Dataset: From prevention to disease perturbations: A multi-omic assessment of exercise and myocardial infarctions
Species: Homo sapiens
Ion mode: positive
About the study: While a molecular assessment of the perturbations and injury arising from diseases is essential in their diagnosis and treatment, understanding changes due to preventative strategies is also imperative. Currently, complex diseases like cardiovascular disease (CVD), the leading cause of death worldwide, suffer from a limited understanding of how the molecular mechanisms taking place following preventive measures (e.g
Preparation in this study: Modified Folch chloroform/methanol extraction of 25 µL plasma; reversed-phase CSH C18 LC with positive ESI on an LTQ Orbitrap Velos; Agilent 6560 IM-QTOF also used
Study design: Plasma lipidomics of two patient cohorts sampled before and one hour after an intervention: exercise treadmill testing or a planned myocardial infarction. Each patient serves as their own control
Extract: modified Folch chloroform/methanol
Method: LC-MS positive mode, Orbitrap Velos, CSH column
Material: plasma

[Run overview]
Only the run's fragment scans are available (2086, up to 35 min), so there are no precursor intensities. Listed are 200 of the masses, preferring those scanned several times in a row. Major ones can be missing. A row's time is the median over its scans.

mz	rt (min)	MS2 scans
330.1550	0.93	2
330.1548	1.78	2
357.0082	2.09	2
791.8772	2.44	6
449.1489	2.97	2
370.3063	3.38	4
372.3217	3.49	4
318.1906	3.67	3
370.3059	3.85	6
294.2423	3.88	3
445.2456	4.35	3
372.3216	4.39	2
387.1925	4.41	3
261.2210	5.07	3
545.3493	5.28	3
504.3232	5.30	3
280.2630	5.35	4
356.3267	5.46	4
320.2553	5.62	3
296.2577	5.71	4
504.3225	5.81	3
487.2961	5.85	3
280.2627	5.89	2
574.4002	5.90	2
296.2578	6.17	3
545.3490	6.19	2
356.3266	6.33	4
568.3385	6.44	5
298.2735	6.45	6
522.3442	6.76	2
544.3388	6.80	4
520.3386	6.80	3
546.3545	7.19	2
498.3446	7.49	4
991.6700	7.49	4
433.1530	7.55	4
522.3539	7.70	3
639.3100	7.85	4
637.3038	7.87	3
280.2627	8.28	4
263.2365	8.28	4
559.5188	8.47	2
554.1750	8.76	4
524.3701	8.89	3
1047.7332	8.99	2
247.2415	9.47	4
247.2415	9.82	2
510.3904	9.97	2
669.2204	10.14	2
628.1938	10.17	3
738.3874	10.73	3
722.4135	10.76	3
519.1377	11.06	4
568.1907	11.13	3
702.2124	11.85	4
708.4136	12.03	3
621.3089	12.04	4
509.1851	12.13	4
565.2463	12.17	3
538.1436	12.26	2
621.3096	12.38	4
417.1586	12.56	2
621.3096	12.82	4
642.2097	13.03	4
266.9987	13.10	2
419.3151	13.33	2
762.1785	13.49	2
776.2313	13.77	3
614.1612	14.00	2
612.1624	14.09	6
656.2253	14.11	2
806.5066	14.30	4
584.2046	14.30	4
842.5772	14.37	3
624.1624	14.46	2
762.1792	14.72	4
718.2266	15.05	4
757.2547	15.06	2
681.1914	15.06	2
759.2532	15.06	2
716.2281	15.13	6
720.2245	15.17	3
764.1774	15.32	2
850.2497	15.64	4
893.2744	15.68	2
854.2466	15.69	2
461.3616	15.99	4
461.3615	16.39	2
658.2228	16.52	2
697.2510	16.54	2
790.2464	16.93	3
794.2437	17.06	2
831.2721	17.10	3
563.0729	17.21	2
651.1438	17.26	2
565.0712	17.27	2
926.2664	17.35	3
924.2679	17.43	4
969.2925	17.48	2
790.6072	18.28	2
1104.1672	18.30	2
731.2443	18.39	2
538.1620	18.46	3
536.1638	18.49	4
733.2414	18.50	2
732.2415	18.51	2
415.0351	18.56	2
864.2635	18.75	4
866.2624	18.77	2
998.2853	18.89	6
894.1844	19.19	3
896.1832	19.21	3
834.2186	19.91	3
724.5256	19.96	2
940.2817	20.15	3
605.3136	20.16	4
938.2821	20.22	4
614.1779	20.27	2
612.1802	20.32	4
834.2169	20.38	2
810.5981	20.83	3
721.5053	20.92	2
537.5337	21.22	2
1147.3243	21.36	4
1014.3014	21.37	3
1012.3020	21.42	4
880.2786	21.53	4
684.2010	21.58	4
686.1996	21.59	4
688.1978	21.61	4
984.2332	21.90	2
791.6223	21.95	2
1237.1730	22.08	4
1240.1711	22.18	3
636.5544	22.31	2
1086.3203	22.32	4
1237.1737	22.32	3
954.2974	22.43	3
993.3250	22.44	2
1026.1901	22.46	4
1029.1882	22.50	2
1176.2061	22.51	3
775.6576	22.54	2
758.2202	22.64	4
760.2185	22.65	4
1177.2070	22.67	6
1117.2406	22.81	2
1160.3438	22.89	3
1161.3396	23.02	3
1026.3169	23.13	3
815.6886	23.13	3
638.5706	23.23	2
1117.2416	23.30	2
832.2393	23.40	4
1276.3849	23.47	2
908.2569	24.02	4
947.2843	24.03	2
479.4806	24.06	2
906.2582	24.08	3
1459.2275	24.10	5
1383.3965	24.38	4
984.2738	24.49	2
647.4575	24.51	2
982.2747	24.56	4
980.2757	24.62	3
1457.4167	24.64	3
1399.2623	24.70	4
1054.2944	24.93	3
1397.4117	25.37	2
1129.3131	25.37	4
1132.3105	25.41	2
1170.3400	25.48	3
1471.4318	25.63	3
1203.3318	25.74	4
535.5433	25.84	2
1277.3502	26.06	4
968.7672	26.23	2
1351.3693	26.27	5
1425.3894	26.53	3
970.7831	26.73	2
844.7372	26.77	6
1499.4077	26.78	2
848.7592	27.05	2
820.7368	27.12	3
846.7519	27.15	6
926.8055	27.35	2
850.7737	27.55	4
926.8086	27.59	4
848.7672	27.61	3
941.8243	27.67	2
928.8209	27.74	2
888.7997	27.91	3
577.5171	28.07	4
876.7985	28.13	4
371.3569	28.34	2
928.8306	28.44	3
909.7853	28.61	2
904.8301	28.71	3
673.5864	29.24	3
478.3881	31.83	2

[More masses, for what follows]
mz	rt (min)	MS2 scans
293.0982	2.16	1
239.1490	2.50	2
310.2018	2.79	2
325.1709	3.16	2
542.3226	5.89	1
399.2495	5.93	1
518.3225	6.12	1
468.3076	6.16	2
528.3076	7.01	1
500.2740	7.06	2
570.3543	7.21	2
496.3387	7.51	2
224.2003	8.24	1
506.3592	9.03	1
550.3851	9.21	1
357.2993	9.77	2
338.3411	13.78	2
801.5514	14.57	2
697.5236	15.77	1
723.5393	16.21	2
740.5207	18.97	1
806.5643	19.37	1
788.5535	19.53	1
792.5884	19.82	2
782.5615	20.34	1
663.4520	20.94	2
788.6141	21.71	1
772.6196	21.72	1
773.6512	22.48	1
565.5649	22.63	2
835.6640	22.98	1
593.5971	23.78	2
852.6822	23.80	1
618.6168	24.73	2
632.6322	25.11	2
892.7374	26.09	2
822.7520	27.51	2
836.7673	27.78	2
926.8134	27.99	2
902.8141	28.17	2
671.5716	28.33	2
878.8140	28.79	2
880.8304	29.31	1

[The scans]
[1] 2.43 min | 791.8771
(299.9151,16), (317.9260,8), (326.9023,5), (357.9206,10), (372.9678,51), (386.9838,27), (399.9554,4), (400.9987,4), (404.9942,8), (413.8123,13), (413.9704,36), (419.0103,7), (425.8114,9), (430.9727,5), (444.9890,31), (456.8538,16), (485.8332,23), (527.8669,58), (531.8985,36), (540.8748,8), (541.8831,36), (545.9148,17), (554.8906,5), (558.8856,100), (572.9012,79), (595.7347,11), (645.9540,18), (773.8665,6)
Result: Neutral formula C18H24I3N3O8 ([M+H]+); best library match iopromide, SMILES COCC(=O)Nc1c(I)c(C(=O)NCC(O)CO)c(I)c(C(=O)N(C)CC(O)CO)c1I. (Benzene and substituted derivatives)

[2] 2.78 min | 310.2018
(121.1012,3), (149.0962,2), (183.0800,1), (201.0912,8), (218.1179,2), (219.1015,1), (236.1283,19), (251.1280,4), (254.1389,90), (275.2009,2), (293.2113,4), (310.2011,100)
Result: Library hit: nadolol; C17H27NO4; [M+H]+; CC(C)(C)NCC(O)COc1cccc2c1CC(O)C(O)C2. Class: Benzenoids / Tetralins.
Peaks:
310.2011 C17H28NO4+ precursor
254.1389 C13H20NO4+ (C4H8 lost)
236.1283 C13H18NO3+ (C4H10O lost)

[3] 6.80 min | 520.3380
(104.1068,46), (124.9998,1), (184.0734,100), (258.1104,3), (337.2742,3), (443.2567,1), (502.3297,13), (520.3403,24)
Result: Lipid: LPC 18:2 (C26H50NO7P, [M+H]+).
Peaks:
520.3403 C26H51NO7P+ precursor
502.3297 C26H49NO6P+ (H2O lost)
184.0734 C5H15NO4P+
104.1068 C5H14NO+

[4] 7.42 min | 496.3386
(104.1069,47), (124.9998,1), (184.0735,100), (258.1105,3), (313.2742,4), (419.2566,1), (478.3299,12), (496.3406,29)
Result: LPC 16:0, C24H50NO7P, [M+H]+; lysophosphatidylcholine by its class-specific fragments.
Peaks:
496.3406 C24H51NO7P+ precursor
478.3299 C24H49NO6P+ (H2O lost)
313.2742 C19H37O3+ (C5H14NO4P lost)
184.0735 C5H15NO4P+
104.1069 C5H14NO+

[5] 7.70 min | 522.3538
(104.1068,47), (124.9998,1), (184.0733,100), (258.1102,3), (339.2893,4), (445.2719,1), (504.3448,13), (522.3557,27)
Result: Level 3: LPC 18:1 | C26H52NO7P | [M+H]+.
Peaks:
522.3557 C26H53NO7P+ precursor
504.3448 C26H51NO6P+ (H2O lost)
339.2893 C21H39O3+ (C5H14NO4P lost)
184.0733 C5H15NO4P+
104.1068 C5H14NO+

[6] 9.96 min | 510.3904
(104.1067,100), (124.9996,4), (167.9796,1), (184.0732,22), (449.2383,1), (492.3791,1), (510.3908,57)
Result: Probably LPC O-18:0, C26H56NO6P, as [M+H]+. Confidence 0.75.
Peaks:
510.3908 C26H57NO6P+ precursor
184.0732 C5H15NO4P+
104.1067 C5H14NO+

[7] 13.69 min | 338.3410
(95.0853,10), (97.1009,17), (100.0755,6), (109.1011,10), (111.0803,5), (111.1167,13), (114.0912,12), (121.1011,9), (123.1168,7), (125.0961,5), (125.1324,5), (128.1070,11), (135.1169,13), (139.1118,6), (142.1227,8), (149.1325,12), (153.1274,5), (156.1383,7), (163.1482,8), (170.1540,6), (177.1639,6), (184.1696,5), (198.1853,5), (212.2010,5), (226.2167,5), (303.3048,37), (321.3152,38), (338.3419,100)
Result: [M+H]+ of FA 22:1 amide, C22H43NO; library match, given at the level the spectrum supports. The chain is known only by its carbons and double bonds. Belongs to fatty acid amide.
Peaks:
338.3419 C22H44NO+ precursor
321.3152 C22H41O+ (NH3 lost)
303.3048 C22H39+ (H2O + NH3 lost)
226.2167 C14H28NO+ (C8H16 lost)
212.2010 C13H26NO+ (C9H18 lost)
198.1853 C12H24NO+ (C10H20 lost)
184.1696 C11H22NO+ (C11H22 lost)
177.1639 C13H21+
170.1540 C10H20NO+ (C12H24 lost)
163.1482 C12H19+
156.1383 C9H18NO+ (C13H26 lost)
153.1274 C10H17O+ (C12H27N lost)
149.1325 C11H17+
142.1227 C8H16NO+ (C14H28 lost)
139.1118 C9H15O+ (C13H29N lost)
135.1169 C10H15+
128.1070 C7H14NO+
125.1324 C9H17+
123.1168 C9H15+
121.1011 C9H13+
114.0912 C6H12NO+
111.1167 C8H15+
109.1011 C8H13+
97.1009 C7H13+

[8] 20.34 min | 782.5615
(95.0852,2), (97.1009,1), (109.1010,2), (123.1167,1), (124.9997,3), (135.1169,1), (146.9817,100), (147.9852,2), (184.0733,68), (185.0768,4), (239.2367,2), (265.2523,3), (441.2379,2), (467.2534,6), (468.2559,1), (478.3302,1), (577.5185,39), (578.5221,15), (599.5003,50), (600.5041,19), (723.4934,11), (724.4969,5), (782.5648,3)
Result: [M+Na]+ of PC 34:1, C42H82NO8P. Confidence 0.95.
Peaks:
782.5648 C42H82NNaO8P+ precursor
723.4934 C39H73NaO8P+ (C3H9N lost)
599.5003 C37H68NaO4+ (C5H14NO4P lost)
467.2534 C23H41NaO6P+
146.9817 C2H5NaO4P+

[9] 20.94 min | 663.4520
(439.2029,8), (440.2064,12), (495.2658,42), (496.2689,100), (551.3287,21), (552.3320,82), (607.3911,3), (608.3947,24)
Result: [M+H]+ of C42H63O4P, probably Tris(2,4-di-tert-butylphenyl)phosphate, CC(C)(C)c1ccc(OP(=O)(Oc2ccc(C(C)(C)C)cc2C(C)(C)C)Oc2ccc(C(C)(C)C)cc2C(C)(C)C)c(C(C)(C)C)c1.

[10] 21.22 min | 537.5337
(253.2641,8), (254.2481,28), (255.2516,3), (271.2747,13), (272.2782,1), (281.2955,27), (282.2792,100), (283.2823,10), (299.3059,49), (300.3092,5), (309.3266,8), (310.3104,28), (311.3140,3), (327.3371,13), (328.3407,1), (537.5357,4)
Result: [M+H]+ of C34H68N2O2; a weak lead is N-[2-(hexadecanoylamino)ethyl]hexadecanamide, CCCCCCCCCCCCCCCC(=O)NCCNC(=O)CCCCCCCCCCCCCCC or something close to it. Confidence 0.56. Class: Fatty Acyls.
Peaks:
537.5357 C34H69N2O2+ precursor
327.3371 C20H43N2O+
310.3104 C20H40NO+
309.3266 C20H41N2+
299.3059 C18H39N2O+
282.2792 C18H36NO+
281.2955 C18H37N2+
271.2747 C16H35N2O+
254.2481 C16H32NO+
253.2641 C16H33N2+

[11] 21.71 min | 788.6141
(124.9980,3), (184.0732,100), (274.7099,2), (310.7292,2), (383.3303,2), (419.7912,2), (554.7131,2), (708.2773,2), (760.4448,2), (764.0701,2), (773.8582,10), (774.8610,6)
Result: PC 36:1, C44H86NO8P, [M+H]+; phosphatidylcholine by its class-specific fragments. Sum composition; the individual chains are not resolved.
Peaks:
184.0732 C5H15NO4P+

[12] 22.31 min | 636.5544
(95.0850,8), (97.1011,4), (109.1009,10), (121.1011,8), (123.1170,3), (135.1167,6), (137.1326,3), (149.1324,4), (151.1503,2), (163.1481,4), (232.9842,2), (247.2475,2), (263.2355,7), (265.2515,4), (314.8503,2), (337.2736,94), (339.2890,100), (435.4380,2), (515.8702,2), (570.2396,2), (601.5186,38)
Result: Level 3: DG 18:1_18:2 | C39H70O5 | [M+NH4]+.
Peaks:
601.5186 C39H69O4+ (H2O + NH3 lost)
339.2890 C21H39O3+
337.2736 C21H37O3+
265.2515 C18H33O+
135.1167 C10H15+
121.1011 C9H13+
109.1009 C8H13+
95.0850 C7H11+

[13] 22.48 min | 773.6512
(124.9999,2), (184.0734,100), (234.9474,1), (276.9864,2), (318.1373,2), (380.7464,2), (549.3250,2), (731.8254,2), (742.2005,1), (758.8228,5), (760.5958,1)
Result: Lipid: SM 39:1;O2 (C44H89N2O6P, [M+H]+). Sum composition; the individual chains are not resolved.
Peaks:
184.0734 C5H15NO4P+

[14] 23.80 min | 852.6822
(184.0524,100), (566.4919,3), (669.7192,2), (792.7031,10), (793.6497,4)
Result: Tentatively the lipid PC 42:2 (C50H96NO8P, [M+H-H2O]+). Confidence 0.64.
Peaks:
793.6497 C48H90O6P+ (C2H5NO lost)

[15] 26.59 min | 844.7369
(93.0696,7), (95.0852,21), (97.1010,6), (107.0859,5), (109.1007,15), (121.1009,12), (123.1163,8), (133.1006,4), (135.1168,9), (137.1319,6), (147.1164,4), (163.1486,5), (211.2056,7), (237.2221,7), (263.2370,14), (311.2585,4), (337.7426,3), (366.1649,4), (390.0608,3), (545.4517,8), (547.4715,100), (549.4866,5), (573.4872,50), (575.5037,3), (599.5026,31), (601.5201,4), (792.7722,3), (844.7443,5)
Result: [M+NH4]+ of TG 50:4, C53H94O6 (rule-based lipid annotation).
Peaks:
844.7443 C53H98NO6+ precursor
599.5026 C39H67O4+
573.4872 C37H65O4+
549.4866 C35H65O4+
547.4715 C35H63O4+
311.2585 C19H35O3+
263.2370 C18H31O+
237.2221 C16H29O+
211.2056 C14H27O+
163.1486 C12H19+
137.1319 C10H17+
135.1168 C10H15+
123.1163 C9H15+
121.1009 C9H13+
109.1007 C8H13+
107.0859 C8H11+
97.1010 C7H13+
95.0852 C7H11+
93.0696 C7H9+

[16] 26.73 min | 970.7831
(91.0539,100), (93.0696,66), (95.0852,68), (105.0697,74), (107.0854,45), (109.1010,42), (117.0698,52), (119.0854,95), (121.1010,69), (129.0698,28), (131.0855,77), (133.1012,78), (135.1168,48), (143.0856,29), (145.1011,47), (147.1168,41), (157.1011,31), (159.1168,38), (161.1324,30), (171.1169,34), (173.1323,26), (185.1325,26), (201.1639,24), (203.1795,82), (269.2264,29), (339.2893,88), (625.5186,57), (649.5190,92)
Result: Lipid: TG 60:11 (C63H100O6, [M+NH4]+).
Peaks:
649.5190 C43H69O4+
625.5186 C41H69O4+
339.2893 C21H39O3+
269.2264 C20H29+
203.1795 C15H23+
201.1639 C15H21+
185.1325 C14H17+
173.1323 C13H17+
171.1169 C13H15+
161.1324 C12H17+
159.1168 C12H15+
157.1011 C12H13+
147.1168 C11H15+
145.1011 C11H13+
143.0856 C11H11+
135.1168 C10H15+
133.1012 C10H13+
131.0855 C10H11+
129.0698 C10H9+
121.1010 C9H13+
119.0854 C9H11+
117.0698 C9H9+
109.1010 C8H13+
107.0854 C8H11+
105.0697 C8H9+
95.0852 C7H11+
93.0696 C7H9+
91.0539 C7H7+

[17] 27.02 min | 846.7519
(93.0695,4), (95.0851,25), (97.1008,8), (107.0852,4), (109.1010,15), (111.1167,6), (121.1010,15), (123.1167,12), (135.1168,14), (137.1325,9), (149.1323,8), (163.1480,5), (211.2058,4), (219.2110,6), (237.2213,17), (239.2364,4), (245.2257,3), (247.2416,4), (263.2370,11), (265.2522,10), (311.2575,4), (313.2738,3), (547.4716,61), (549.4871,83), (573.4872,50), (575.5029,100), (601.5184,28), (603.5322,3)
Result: Lipid: TG 50:3 (C53H96O6, [M+NH4]+). Sum composition; the individual chains are not resolved.
Peaks:
601.5184 C39H69O4+
575.5029 C37H67O4+
573.4872 C37H65O4+
549.4871 C35H65O4+
547.4716 C35H63O4+
265.2522 C18H33O+
263.2370 C18H31O+
239.2364 C16H31O+
237.2213 C16H29O+
219.2110 C16H27+
163.1480 C12H19+
149.1323 C11H17+
137.1325 C10H17+
135.1168 C10H15+
123.1167 C9H15+
121.1010 C9H13+
111.1167 C8H15+
109.1010 C8H13+
107.0852 C8H11+
97.1008 C7H13+
95.0851 C7H11+
93.0695 C7H9+

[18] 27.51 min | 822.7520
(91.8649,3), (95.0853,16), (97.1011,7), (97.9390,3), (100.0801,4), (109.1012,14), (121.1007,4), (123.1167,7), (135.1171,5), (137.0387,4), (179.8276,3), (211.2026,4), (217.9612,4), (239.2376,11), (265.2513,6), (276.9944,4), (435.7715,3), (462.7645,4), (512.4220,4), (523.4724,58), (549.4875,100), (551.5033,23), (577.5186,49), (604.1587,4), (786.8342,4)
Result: [M+NH4]+ of TG 48:1, C51H96O6 (rule-based lipid annotation). Only the total of carbons and double bonds is known.
Peaks:
577.5186 C37H69O4+
551.5033 C35H67O4+
549.4875 C35H65O4+
523.4724 C33H63O4+
239.2376 C16H31O+
135.1171 C10H15+
123.1167 C9H15+
121.1007 C9H13+
109.1012 C8H13+
97.1011 C7H13+
95.0853 C7H11+

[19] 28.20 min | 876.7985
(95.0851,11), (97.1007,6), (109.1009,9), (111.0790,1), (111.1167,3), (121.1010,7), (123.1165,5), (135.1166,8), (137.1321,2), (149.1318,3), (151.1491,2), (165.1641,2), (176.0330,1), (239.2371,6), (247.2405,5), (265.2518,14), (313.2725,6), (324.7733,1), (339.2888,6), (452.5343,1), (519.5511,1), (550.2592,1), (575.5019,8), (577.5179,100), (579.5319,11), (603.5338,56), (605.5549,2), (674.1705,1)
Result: [M+NH4]+ of TG 52:2, C55H102O6 (rule-based lipid annotation).
Peaks:
603.5338 C39H71O4+
577.5179 C37H69O4+
575.5019 C37H67O4+
339.2888 C21H39O3+
313.2725 C19H37O3+
265.2518 C18H33O+
239.2371 C16H31O+
135.1166 C10H15+
123.1165 C9H15+
121.1010 C9H13+
109.1009 C8H13+
97.1007 C7H13+
95.0851 C7H11+

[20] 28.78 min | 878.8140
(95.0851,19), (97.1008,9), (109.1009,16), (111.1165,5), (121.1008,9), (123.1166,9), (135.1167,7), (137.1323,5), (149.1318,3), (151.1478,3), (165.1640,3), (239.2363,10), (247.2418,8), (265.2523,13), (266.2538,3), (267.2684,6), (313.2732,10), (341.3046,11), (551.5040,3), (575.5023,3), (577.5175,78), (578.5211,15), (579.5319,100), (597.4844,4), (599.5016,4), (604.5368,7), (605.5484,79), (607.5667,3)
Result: triacylglycerol; TG 52:1; C55H104O6; [M+NH4]+. Sum composition; the individual chains are not resolved.
Peaks:
605.5484 C39H73O4+
577.5175 C37H69O4+
341.3046 C21H41O3+
313.2732 C19H37O3+
267.2684 C18H35O+
265.2523 C18H33O+
247.2418 C18H31+
239.2363 C16H31O+
137.1323 C10H17+
135.1167 C10H15+
123.1166 C9H15+
121.1008 C9H13+
111.1165 C8H15+
109.1009 C8H13+
97.1008 C7H13+
95.0851 C7H11+

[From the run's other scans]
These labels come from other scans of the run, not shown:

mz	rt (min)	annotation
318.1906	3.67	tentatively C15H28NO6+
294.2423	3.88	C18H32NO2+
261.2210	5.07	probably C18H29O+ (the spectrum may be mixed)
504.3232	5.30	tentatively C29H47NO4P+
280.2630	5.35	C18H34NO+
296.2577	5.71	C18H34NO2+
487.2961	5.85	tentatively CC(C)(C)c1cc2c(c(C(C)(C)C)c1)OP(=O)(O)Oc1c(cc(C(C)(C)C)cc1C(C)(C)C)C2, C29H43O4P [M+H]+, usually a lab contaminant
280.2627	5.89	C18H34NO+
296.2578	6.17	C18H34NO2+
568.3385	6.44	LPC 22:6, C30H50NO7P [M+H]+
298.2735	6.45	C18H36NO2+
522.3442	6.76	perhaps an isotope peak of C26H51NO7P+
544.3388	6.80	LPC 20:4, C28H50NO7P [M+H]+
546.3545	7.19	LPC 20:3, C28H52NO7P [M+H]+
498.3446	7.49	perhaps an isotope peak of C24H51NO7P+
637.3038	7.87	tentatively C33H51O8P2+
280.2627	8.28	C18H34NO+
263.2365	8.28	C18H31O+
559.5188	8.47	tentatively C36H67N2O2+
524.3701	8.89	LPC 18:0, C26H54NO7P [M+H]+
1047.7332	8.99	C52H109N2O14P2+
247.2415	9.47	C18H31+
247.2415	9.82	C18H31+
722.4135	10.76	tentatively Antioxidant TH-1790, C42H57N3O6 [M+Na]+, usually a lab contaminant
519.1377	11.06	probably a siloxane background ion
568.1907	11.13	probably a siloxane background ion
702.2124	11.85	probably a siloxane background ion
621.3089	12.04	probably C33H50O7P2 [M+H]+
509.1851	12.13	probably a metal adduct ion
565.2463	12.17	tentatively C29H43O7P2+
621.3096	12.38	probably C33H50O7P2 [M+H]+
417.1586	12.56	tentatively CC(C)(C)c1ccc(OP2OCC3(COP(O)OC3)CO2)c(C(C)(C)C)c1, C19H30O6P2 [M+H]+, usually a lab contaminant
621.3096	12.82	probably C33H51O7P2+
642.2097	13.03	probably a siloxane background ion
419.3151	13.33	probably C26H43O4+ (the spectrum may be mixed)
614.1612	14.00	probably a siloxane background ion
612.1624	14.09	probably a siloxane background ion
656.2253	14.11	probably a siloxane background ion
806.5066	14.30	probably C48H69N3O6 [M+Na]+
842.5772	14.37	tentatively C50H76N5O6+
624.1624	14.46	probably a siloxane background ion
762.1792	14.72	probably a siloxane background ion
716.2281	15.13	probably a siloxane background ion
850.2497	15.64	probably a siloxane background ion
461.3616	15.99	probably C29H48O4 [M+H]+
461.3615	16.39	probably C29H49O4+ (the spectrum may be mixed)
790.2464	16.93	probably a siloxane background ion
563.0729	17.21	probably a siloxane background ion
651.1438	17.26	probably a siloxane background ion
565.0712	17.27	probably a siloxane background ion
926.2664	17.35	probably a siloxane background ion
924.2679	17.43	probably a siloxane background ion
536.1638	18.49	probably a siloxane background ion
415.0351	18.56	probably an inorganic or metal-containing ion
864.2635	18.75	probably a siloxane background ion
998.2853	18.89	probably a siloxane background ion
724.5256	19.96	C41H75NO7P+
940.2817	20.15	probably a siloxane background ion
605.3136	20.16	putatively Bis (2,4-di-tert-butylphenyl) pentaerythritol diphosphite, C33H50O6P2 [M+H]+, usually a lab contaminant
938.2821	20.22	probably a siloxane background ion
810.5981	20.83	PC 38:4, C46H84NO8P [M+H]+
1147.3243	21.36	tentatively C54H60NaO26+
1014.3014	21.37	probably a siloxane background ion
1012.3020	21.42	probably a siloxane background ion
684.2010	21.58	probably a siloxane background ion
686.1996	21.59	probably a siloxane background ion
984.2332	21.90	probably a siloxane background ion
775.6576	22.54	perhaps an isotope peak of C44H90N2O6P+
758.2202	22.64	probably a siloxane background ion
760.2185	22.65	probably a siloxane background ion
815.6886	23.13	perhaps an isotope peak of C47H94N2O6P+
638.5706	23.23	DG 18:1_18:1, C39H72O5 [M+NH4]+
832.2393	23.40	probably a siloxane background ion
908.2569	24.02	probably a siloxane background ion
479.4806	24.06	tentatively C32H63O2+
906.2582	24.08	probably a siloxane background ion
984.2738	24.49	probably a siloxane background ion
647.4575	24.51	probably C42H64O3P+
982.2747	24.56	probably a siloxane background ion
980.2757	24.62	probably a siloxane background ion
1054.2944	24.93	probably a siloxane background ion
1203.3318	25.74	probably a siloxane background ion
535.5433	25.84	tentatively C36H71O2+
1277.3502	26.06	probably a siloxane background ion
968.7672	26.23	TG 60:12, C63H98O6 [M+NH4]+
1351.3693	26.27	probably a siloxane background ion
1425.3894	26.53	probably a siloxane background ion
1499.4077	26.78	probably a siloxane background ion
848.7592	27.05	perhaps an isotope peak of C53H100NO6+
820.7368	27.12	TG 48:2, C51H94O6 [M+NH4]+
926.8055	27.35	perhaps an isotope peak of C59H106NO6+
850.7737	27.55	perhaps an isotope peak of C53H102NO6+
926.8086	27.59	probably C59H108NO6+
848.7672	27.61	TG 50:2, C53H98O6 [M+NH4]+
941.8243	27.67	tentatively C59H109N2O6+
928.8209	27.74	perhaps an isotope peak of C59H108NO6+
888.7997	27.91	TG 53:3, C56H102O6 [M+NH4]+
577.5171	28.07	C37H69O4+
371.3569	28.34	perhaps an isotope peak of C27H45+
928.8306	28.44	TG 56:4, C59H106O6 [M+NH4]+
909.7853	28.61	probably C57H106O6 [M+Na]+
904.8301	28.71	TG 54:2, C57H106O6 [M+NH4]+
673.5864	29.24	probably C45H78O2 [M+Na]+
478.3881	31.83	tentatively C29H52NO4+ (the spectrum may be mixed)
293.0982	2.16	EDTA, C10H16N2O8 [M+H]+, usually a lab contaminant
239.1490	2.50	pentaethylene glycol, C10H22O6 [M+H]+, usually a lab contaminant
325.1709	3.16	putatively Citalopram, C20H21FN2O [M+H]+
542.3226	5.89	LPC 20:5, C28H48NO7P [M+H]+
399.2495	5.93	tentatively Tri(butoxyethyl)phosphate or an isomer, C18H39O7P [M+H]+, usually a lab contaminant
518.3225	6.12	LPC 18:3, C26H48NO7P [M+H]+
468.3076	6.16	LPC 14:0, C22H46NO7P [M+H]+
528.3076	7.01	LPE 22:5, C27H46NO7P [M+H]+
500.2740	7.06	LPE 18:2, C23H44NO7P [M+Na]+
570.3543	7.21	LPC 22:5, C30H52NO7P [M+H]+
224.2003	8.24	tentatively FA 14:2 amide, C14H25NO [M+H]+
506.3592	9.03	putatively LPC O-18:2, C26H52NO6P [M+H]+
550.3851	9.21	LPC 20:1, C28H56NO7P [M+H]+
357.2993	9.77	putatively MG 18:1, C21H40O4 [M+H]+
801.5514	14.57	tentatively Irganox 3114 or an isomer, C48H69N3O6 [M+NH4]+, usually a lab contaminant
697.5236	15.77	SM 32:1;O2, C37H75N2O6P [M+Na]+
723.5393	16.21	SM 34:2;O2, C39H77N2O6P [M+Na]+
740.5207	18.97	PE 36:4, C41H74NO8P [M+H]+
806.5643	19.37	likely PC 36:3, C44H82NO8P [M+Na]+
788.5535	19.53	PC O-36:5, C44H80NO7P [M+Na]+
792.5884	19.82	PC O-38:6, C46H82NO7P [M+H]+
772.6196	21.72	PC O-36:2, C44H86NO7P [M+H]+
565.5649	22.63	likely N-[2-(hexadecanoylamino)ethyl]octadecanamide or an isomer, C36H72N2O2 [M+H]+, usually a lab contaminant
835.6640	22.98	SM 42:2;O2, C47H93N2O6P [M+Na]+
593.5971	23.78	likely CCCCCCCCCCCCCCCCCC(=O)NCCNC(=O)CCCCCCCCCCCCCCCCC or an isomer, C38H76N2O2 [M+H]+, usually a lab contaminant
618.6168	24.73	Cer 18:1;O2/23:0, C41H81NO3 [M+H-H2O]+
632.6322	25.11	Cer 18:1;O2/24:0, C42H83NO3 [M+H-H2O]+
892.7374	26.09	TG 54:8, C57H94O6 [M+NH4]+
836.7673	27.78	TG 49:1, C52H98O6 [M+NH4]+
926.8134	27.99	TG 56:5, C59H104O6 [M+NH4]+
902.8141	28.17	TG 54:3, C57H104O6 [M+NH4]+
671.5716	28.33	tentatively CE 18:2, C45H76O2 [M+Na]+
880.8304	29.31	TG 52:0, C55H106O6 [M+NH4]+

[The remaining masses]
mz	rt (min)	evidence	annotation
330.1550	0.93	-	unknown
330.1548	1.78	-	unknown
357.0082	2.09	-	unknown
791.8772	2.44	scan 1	putatively iopromide, C18H24I3N3O8 [M+H]+
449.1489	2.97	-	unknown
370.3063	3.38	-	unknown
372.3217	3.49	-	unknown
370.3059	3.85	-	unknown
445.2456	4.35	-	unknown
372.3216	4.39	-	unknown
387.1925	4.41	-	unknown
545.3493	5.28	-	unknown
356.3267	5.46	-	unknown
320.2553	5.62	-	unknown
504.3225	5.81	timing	probably [M+NH4]+ of the molecule that gives 487.2961 (C29H43O4P), usually a lab contaminant
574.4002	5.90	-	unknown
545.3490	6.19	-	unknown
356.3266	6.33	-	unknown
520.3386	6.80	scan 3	LPC 18:2, C26H50NO7P [M+H]+
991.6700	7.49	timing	probably [2M+H]+ of the molecule that gives 496.3387 (LPC 16:0)
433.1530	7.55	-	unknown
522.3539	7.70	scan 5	LPC 18:1, C26H52NO7P [M+H]+
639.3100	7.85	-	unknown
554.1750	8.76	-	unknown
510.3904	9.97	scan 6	likely LPC O-18:0, C26H56NO6P [M+H]+
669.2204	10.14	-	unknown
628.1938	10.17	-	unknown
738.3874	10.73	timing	probably [M+K]+ of the molecule that gives 722.4135 (tentatively Antioxidant TH-1790), usually a lab contaminant
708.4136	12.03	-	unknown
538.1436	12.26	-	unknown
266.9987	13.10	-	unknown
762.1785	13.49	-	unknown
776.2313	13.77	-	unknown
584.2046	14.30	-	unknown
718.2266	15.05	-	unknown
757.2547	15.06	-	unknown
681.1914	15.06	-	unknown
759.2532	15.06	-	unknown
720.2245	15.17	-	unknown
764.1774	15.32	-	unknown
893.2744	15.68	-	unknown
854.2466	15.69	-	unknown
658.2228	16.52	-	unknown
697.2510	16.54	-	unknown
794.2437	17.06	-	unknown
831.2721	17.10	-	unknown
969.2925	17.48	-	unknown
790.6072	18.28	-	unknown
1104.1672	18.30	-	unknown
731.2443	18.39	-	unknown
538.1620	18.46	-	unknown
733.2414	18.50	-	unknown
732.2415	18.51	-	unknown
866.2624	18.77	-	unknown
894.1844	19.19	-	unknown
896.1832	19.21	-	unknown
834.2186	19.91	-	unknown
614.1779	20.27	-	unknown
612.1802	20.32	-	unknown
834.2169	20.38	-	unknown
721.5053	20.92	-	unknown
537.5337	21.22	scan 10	tentatively N-[2-(hexadecanoylamino)ethyl]hexadecanamide or an isomer, C34H68N2O2 [M+H]+, usually a lab contaminant
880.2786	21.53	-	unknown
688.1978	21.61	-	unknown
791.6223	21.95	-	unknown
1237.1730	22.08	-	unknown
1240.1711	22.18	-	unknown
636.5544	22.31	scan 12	DG 18:1_18:2, C39H70O5 [M+NH4]+
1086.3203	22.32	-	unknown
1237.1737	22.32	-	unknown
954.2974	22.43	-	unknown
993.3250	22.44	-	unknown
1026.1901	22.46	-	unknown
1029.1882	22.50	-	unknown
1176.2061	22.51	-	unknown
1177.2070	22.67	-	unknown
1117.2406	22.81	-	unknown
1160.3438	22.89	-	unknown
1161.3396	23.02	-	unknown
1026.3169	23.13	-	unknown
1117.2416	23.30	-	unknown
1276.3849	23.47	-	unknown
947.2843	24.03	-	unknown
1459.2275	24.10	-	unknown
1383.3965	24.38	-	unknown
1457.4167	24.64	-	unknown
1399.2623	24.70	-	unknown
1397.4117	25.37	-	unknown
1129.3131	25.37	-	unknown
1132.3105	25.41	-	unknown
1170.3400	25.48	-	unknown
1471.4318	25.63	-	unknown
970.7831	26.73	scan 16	TG 60:11, C63H100O6 [M+NH4]+
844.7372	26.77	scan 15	TG 50:4, C53H94O6 [M+NH4]+
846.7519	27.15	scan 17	TG 50:3, C53H96O6 [M+NH4]+
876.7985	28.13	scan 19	TG 52:2, C55H102O6 [M+NH4]+
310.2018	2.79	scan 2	putatively nadolol, C17H27NO4 [M+H]+
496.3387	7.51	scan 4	LPC 16:0, C24H50NO7P [M+H]+
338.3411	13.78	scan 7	putatively FA 22:1 amide, C22H43NO [M+H]+, usually a lab contaminant
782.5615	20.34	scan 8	PC 34:1, C42H82NO8P [M+Na]+
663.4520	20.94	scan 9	likely Tris(2,4-di-tert-butylphenyl)phosphate, C42H63O4P [M+H]+, usually a lab contaminant
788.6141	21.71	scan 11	PC 36:1, C44H86NO8P [M+H]+
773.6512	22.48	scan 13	SM 39:1;O2, C44H89N2O6P [M+H]+
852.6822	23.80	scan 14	tentatively PC 42:2, C50H96NO8P [M+H-H2O]+
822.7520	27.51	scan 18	TG 48:1, C51H96O6 [M+NH4]+
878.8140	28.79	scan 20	TG 52:1, C55H104O6 [M+NH4]+

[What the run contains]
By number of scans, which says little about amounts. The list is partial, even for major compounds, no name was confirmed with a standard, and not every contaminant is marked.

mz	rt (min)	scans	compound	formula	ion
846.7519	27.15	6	TG 50:3	C53H96O6	[M+NH4]+
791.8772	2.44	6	putatively iopromide	C18H24I3N3O8	[M+H]+
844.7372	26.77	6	TG 50:4	C53H94O6	[M+NH4]+
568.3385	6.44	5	LPC 22:6	C30H50NO7P	[M+H]+
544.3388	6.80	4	LPC 20:4	C28H50NO7P	[M+H]+
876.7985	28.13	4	TG 52:2	C55H102O6	[M+NH4]+
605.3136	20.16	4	putatively Bis (2,4-di-tert-butylphenyl) pentaerythritol diphosphite, usually a lab contaminant	C33H50O6P2	[M+H]+
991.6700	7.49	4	LPC 16:0	C24H50NO7P	probably [2M+H]+
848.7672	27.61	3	TG 50:2	C53H98O6	[M+NH4]+
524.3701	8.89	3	LPC 18:0	C26H54NO7P	[M+H]+
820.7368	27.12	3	TG 48:2	C51H94O6	[M+NH4]+
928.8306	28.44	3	TG 56:4	C59H106O6	[M+NH4]+
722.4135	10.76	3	tentatively Antioxidant TH-1790, usually a lab contaminant	C42H57N3O6	[M+Na]+
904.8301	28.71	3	TG 54:2	C57H106O6	[M+NH4]+
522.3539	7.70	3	LPC 18:1	C26H52NO7P	[M+H]+
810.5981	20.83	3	PC 38:4	C46H84NO8P	[M+H]+
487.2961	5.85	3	tentatively CC(C)(C)c1cc2c(c(C(C)(C)C)c1)OP(=O)(O)Oc1c(cc(C(C)(C)C)cc1C(C)(C)C)C2, usually a lab contaminant	C29H43O4P	[M+H]+
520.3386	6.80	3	LPC 18:2	C26H50NO7P	[M+H]+
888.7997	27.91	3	TG 53:3	C56H102O6	[M+NH4]+
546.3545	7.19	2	LPC 20:3	C28H52NO7P	[M+H]+
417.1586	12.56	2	tentatively CC(C)(C)c1ccc(OP2OCC3(COP(O)OC3)CO2)c(C(C)(C)C)c1, usually a lab contaminant	C19H30O6P2	[M+H]+
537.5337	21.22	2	tentatively N-[2-(hexadecanoylamino)ethyl]hexadecanamide or an isomer, usually a lab contaminant	C34H68N2O2	[M+H]+
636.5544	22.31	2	DG 18:1_18:2	C39H70O5	[M+NH4]+
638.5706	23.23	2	DG 18:1_18:1	C39H72O5	[M+NH4]+
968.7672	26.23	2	TG 60:12	C63H98O6	[M+NH4]+
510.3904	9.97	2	likely LPC O-18:0	C26H56NO6P	[M+H]+
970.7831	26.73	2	TG 60:11	C63H100O6	[M+NH4]+
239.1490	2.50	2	pentaethylene glycol, usually a lab contaminant	C10H22O6	[M+H]+
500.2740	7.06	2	LPE 18:2	C23H44NO7P	[M+Na]+
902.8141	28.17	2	TG 54:3	C57H104O6	[M+NH4]+
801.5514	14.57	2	tentatively Irganox 3114 or an isomer, usually a lab contaminant	C48H69N3O6	[M+NH4]+
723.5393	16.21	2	SM 34:2;O2	C39H77N2O6P	[M+Na]+
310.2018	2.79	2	putatively nadolol	C17H27NO4	[M+H]+
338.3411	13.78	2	putatively FA 22:1 amide, usually a lab contaminant	C22H43NO	[M+H]+
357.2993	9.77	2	putatively MG 18:1	C21H40O4	[M+H]+
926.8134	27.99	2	TG 56:5	C59H104O6	[M+NH4]+
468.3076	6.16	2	LPC 14:0	C22H46NO7P	[M+H]+
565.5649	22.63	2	likely N-[2-(hexadecanoylamino)ethyl]octadecanamide or an isomer, usually a lab contaminant	C36H72N2O2	[M+H]+
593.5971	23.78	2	likely CCCCCCCCCCCCCCCCCC(=O)NCCNC(=O)CCCCCCCCCCCCCCCCC or an isomer, usually a lab contaminant	C38H76N2O2	[M+H]+
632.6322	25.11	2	Cer 18:1;O2/24:0	C42H83NO3	[M+H-H2O]+
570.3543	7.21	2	LPC 22:5	C30H52NO7P	[M+H]+
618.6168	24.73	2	Cer 18:1;O2/23:0	C41H81NO3	[M+H-H2O]+
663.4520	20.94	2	likely Tris(2,4-di-tert-butylphenyl)phosphate, usually a lab contaminant	C42H63O4P	[M+H]+
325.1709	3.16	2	putatively Citalopram	C20H21FN2O	[M+H]+
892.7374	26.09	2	TG 54:8	C57H94O6	[M+NH4]+
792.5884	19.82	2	PC O-38:6	C46H82NO7P	[M+H]+
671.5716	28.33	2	tentatively CE 18:2	C45H76O2	[M+Na]+
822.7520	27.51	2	TG 48:1	C51H96O6	[M+NH4]+
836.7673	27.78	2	TG 49:1	C52H98O6	[M+NH4]+
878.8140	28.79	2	TG 52:1	C55H104O6	[M+NH4]+
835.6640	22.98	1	SM 42:2;O2	C47H93N2O6P	[M+Na]+
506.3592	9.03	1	putatively LPC O-18:2	C26H52NO6P	[M+H]+
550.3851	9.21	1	LPC 20:1	C28H56NO7P	[M+H]+
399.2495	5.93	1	tentatively Tri(butoxyethyl)phosphate or an isomer, usually a lab contaminant	C18H39O7P	[M+H]+
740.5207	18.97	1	PE 36:4	C41H74NO8P	[M+H]+
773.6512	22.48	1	SM 39:1;O2	C44H89N2O6P	[M+H]+
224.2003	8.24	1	tentatively FA 14:2 amide	C14H25NO	[M+H]+
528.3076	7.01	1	LPE 22:5	C27H46NO7P	[M+H]+
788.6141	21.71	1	PC 36:1	C44H86NO8P	[M+H]+
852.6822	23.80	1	tentatively PC 42:2	C50H96NO8P	[M+H-H2O]+
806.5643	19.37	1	likely PC 36:3	C44H82NO8P	[M+Na]+
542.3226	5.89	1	LPC 20:5	C28H48NO7P	[M+H]+
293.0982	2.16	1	EDTA, usually a lab contaminant	C10H16N2O8	[M+H]+
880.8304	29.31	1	TG 52:0	C55H106O6	[M+NH4]+
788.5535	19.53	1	PC O-36:5	C44H80NO7P	[M+Na]+
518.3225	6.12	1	LPC 18:3	C26H48NO7P	[M+H]+
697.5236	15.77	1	SM 32:1;O2	C37H75N2O6P	[M+Na]+
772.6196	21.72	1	PC O-36:2	C44H86NO7P	[M+H]+
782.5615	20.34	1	PC 34:1	C42H82NO8P	[M+Na]+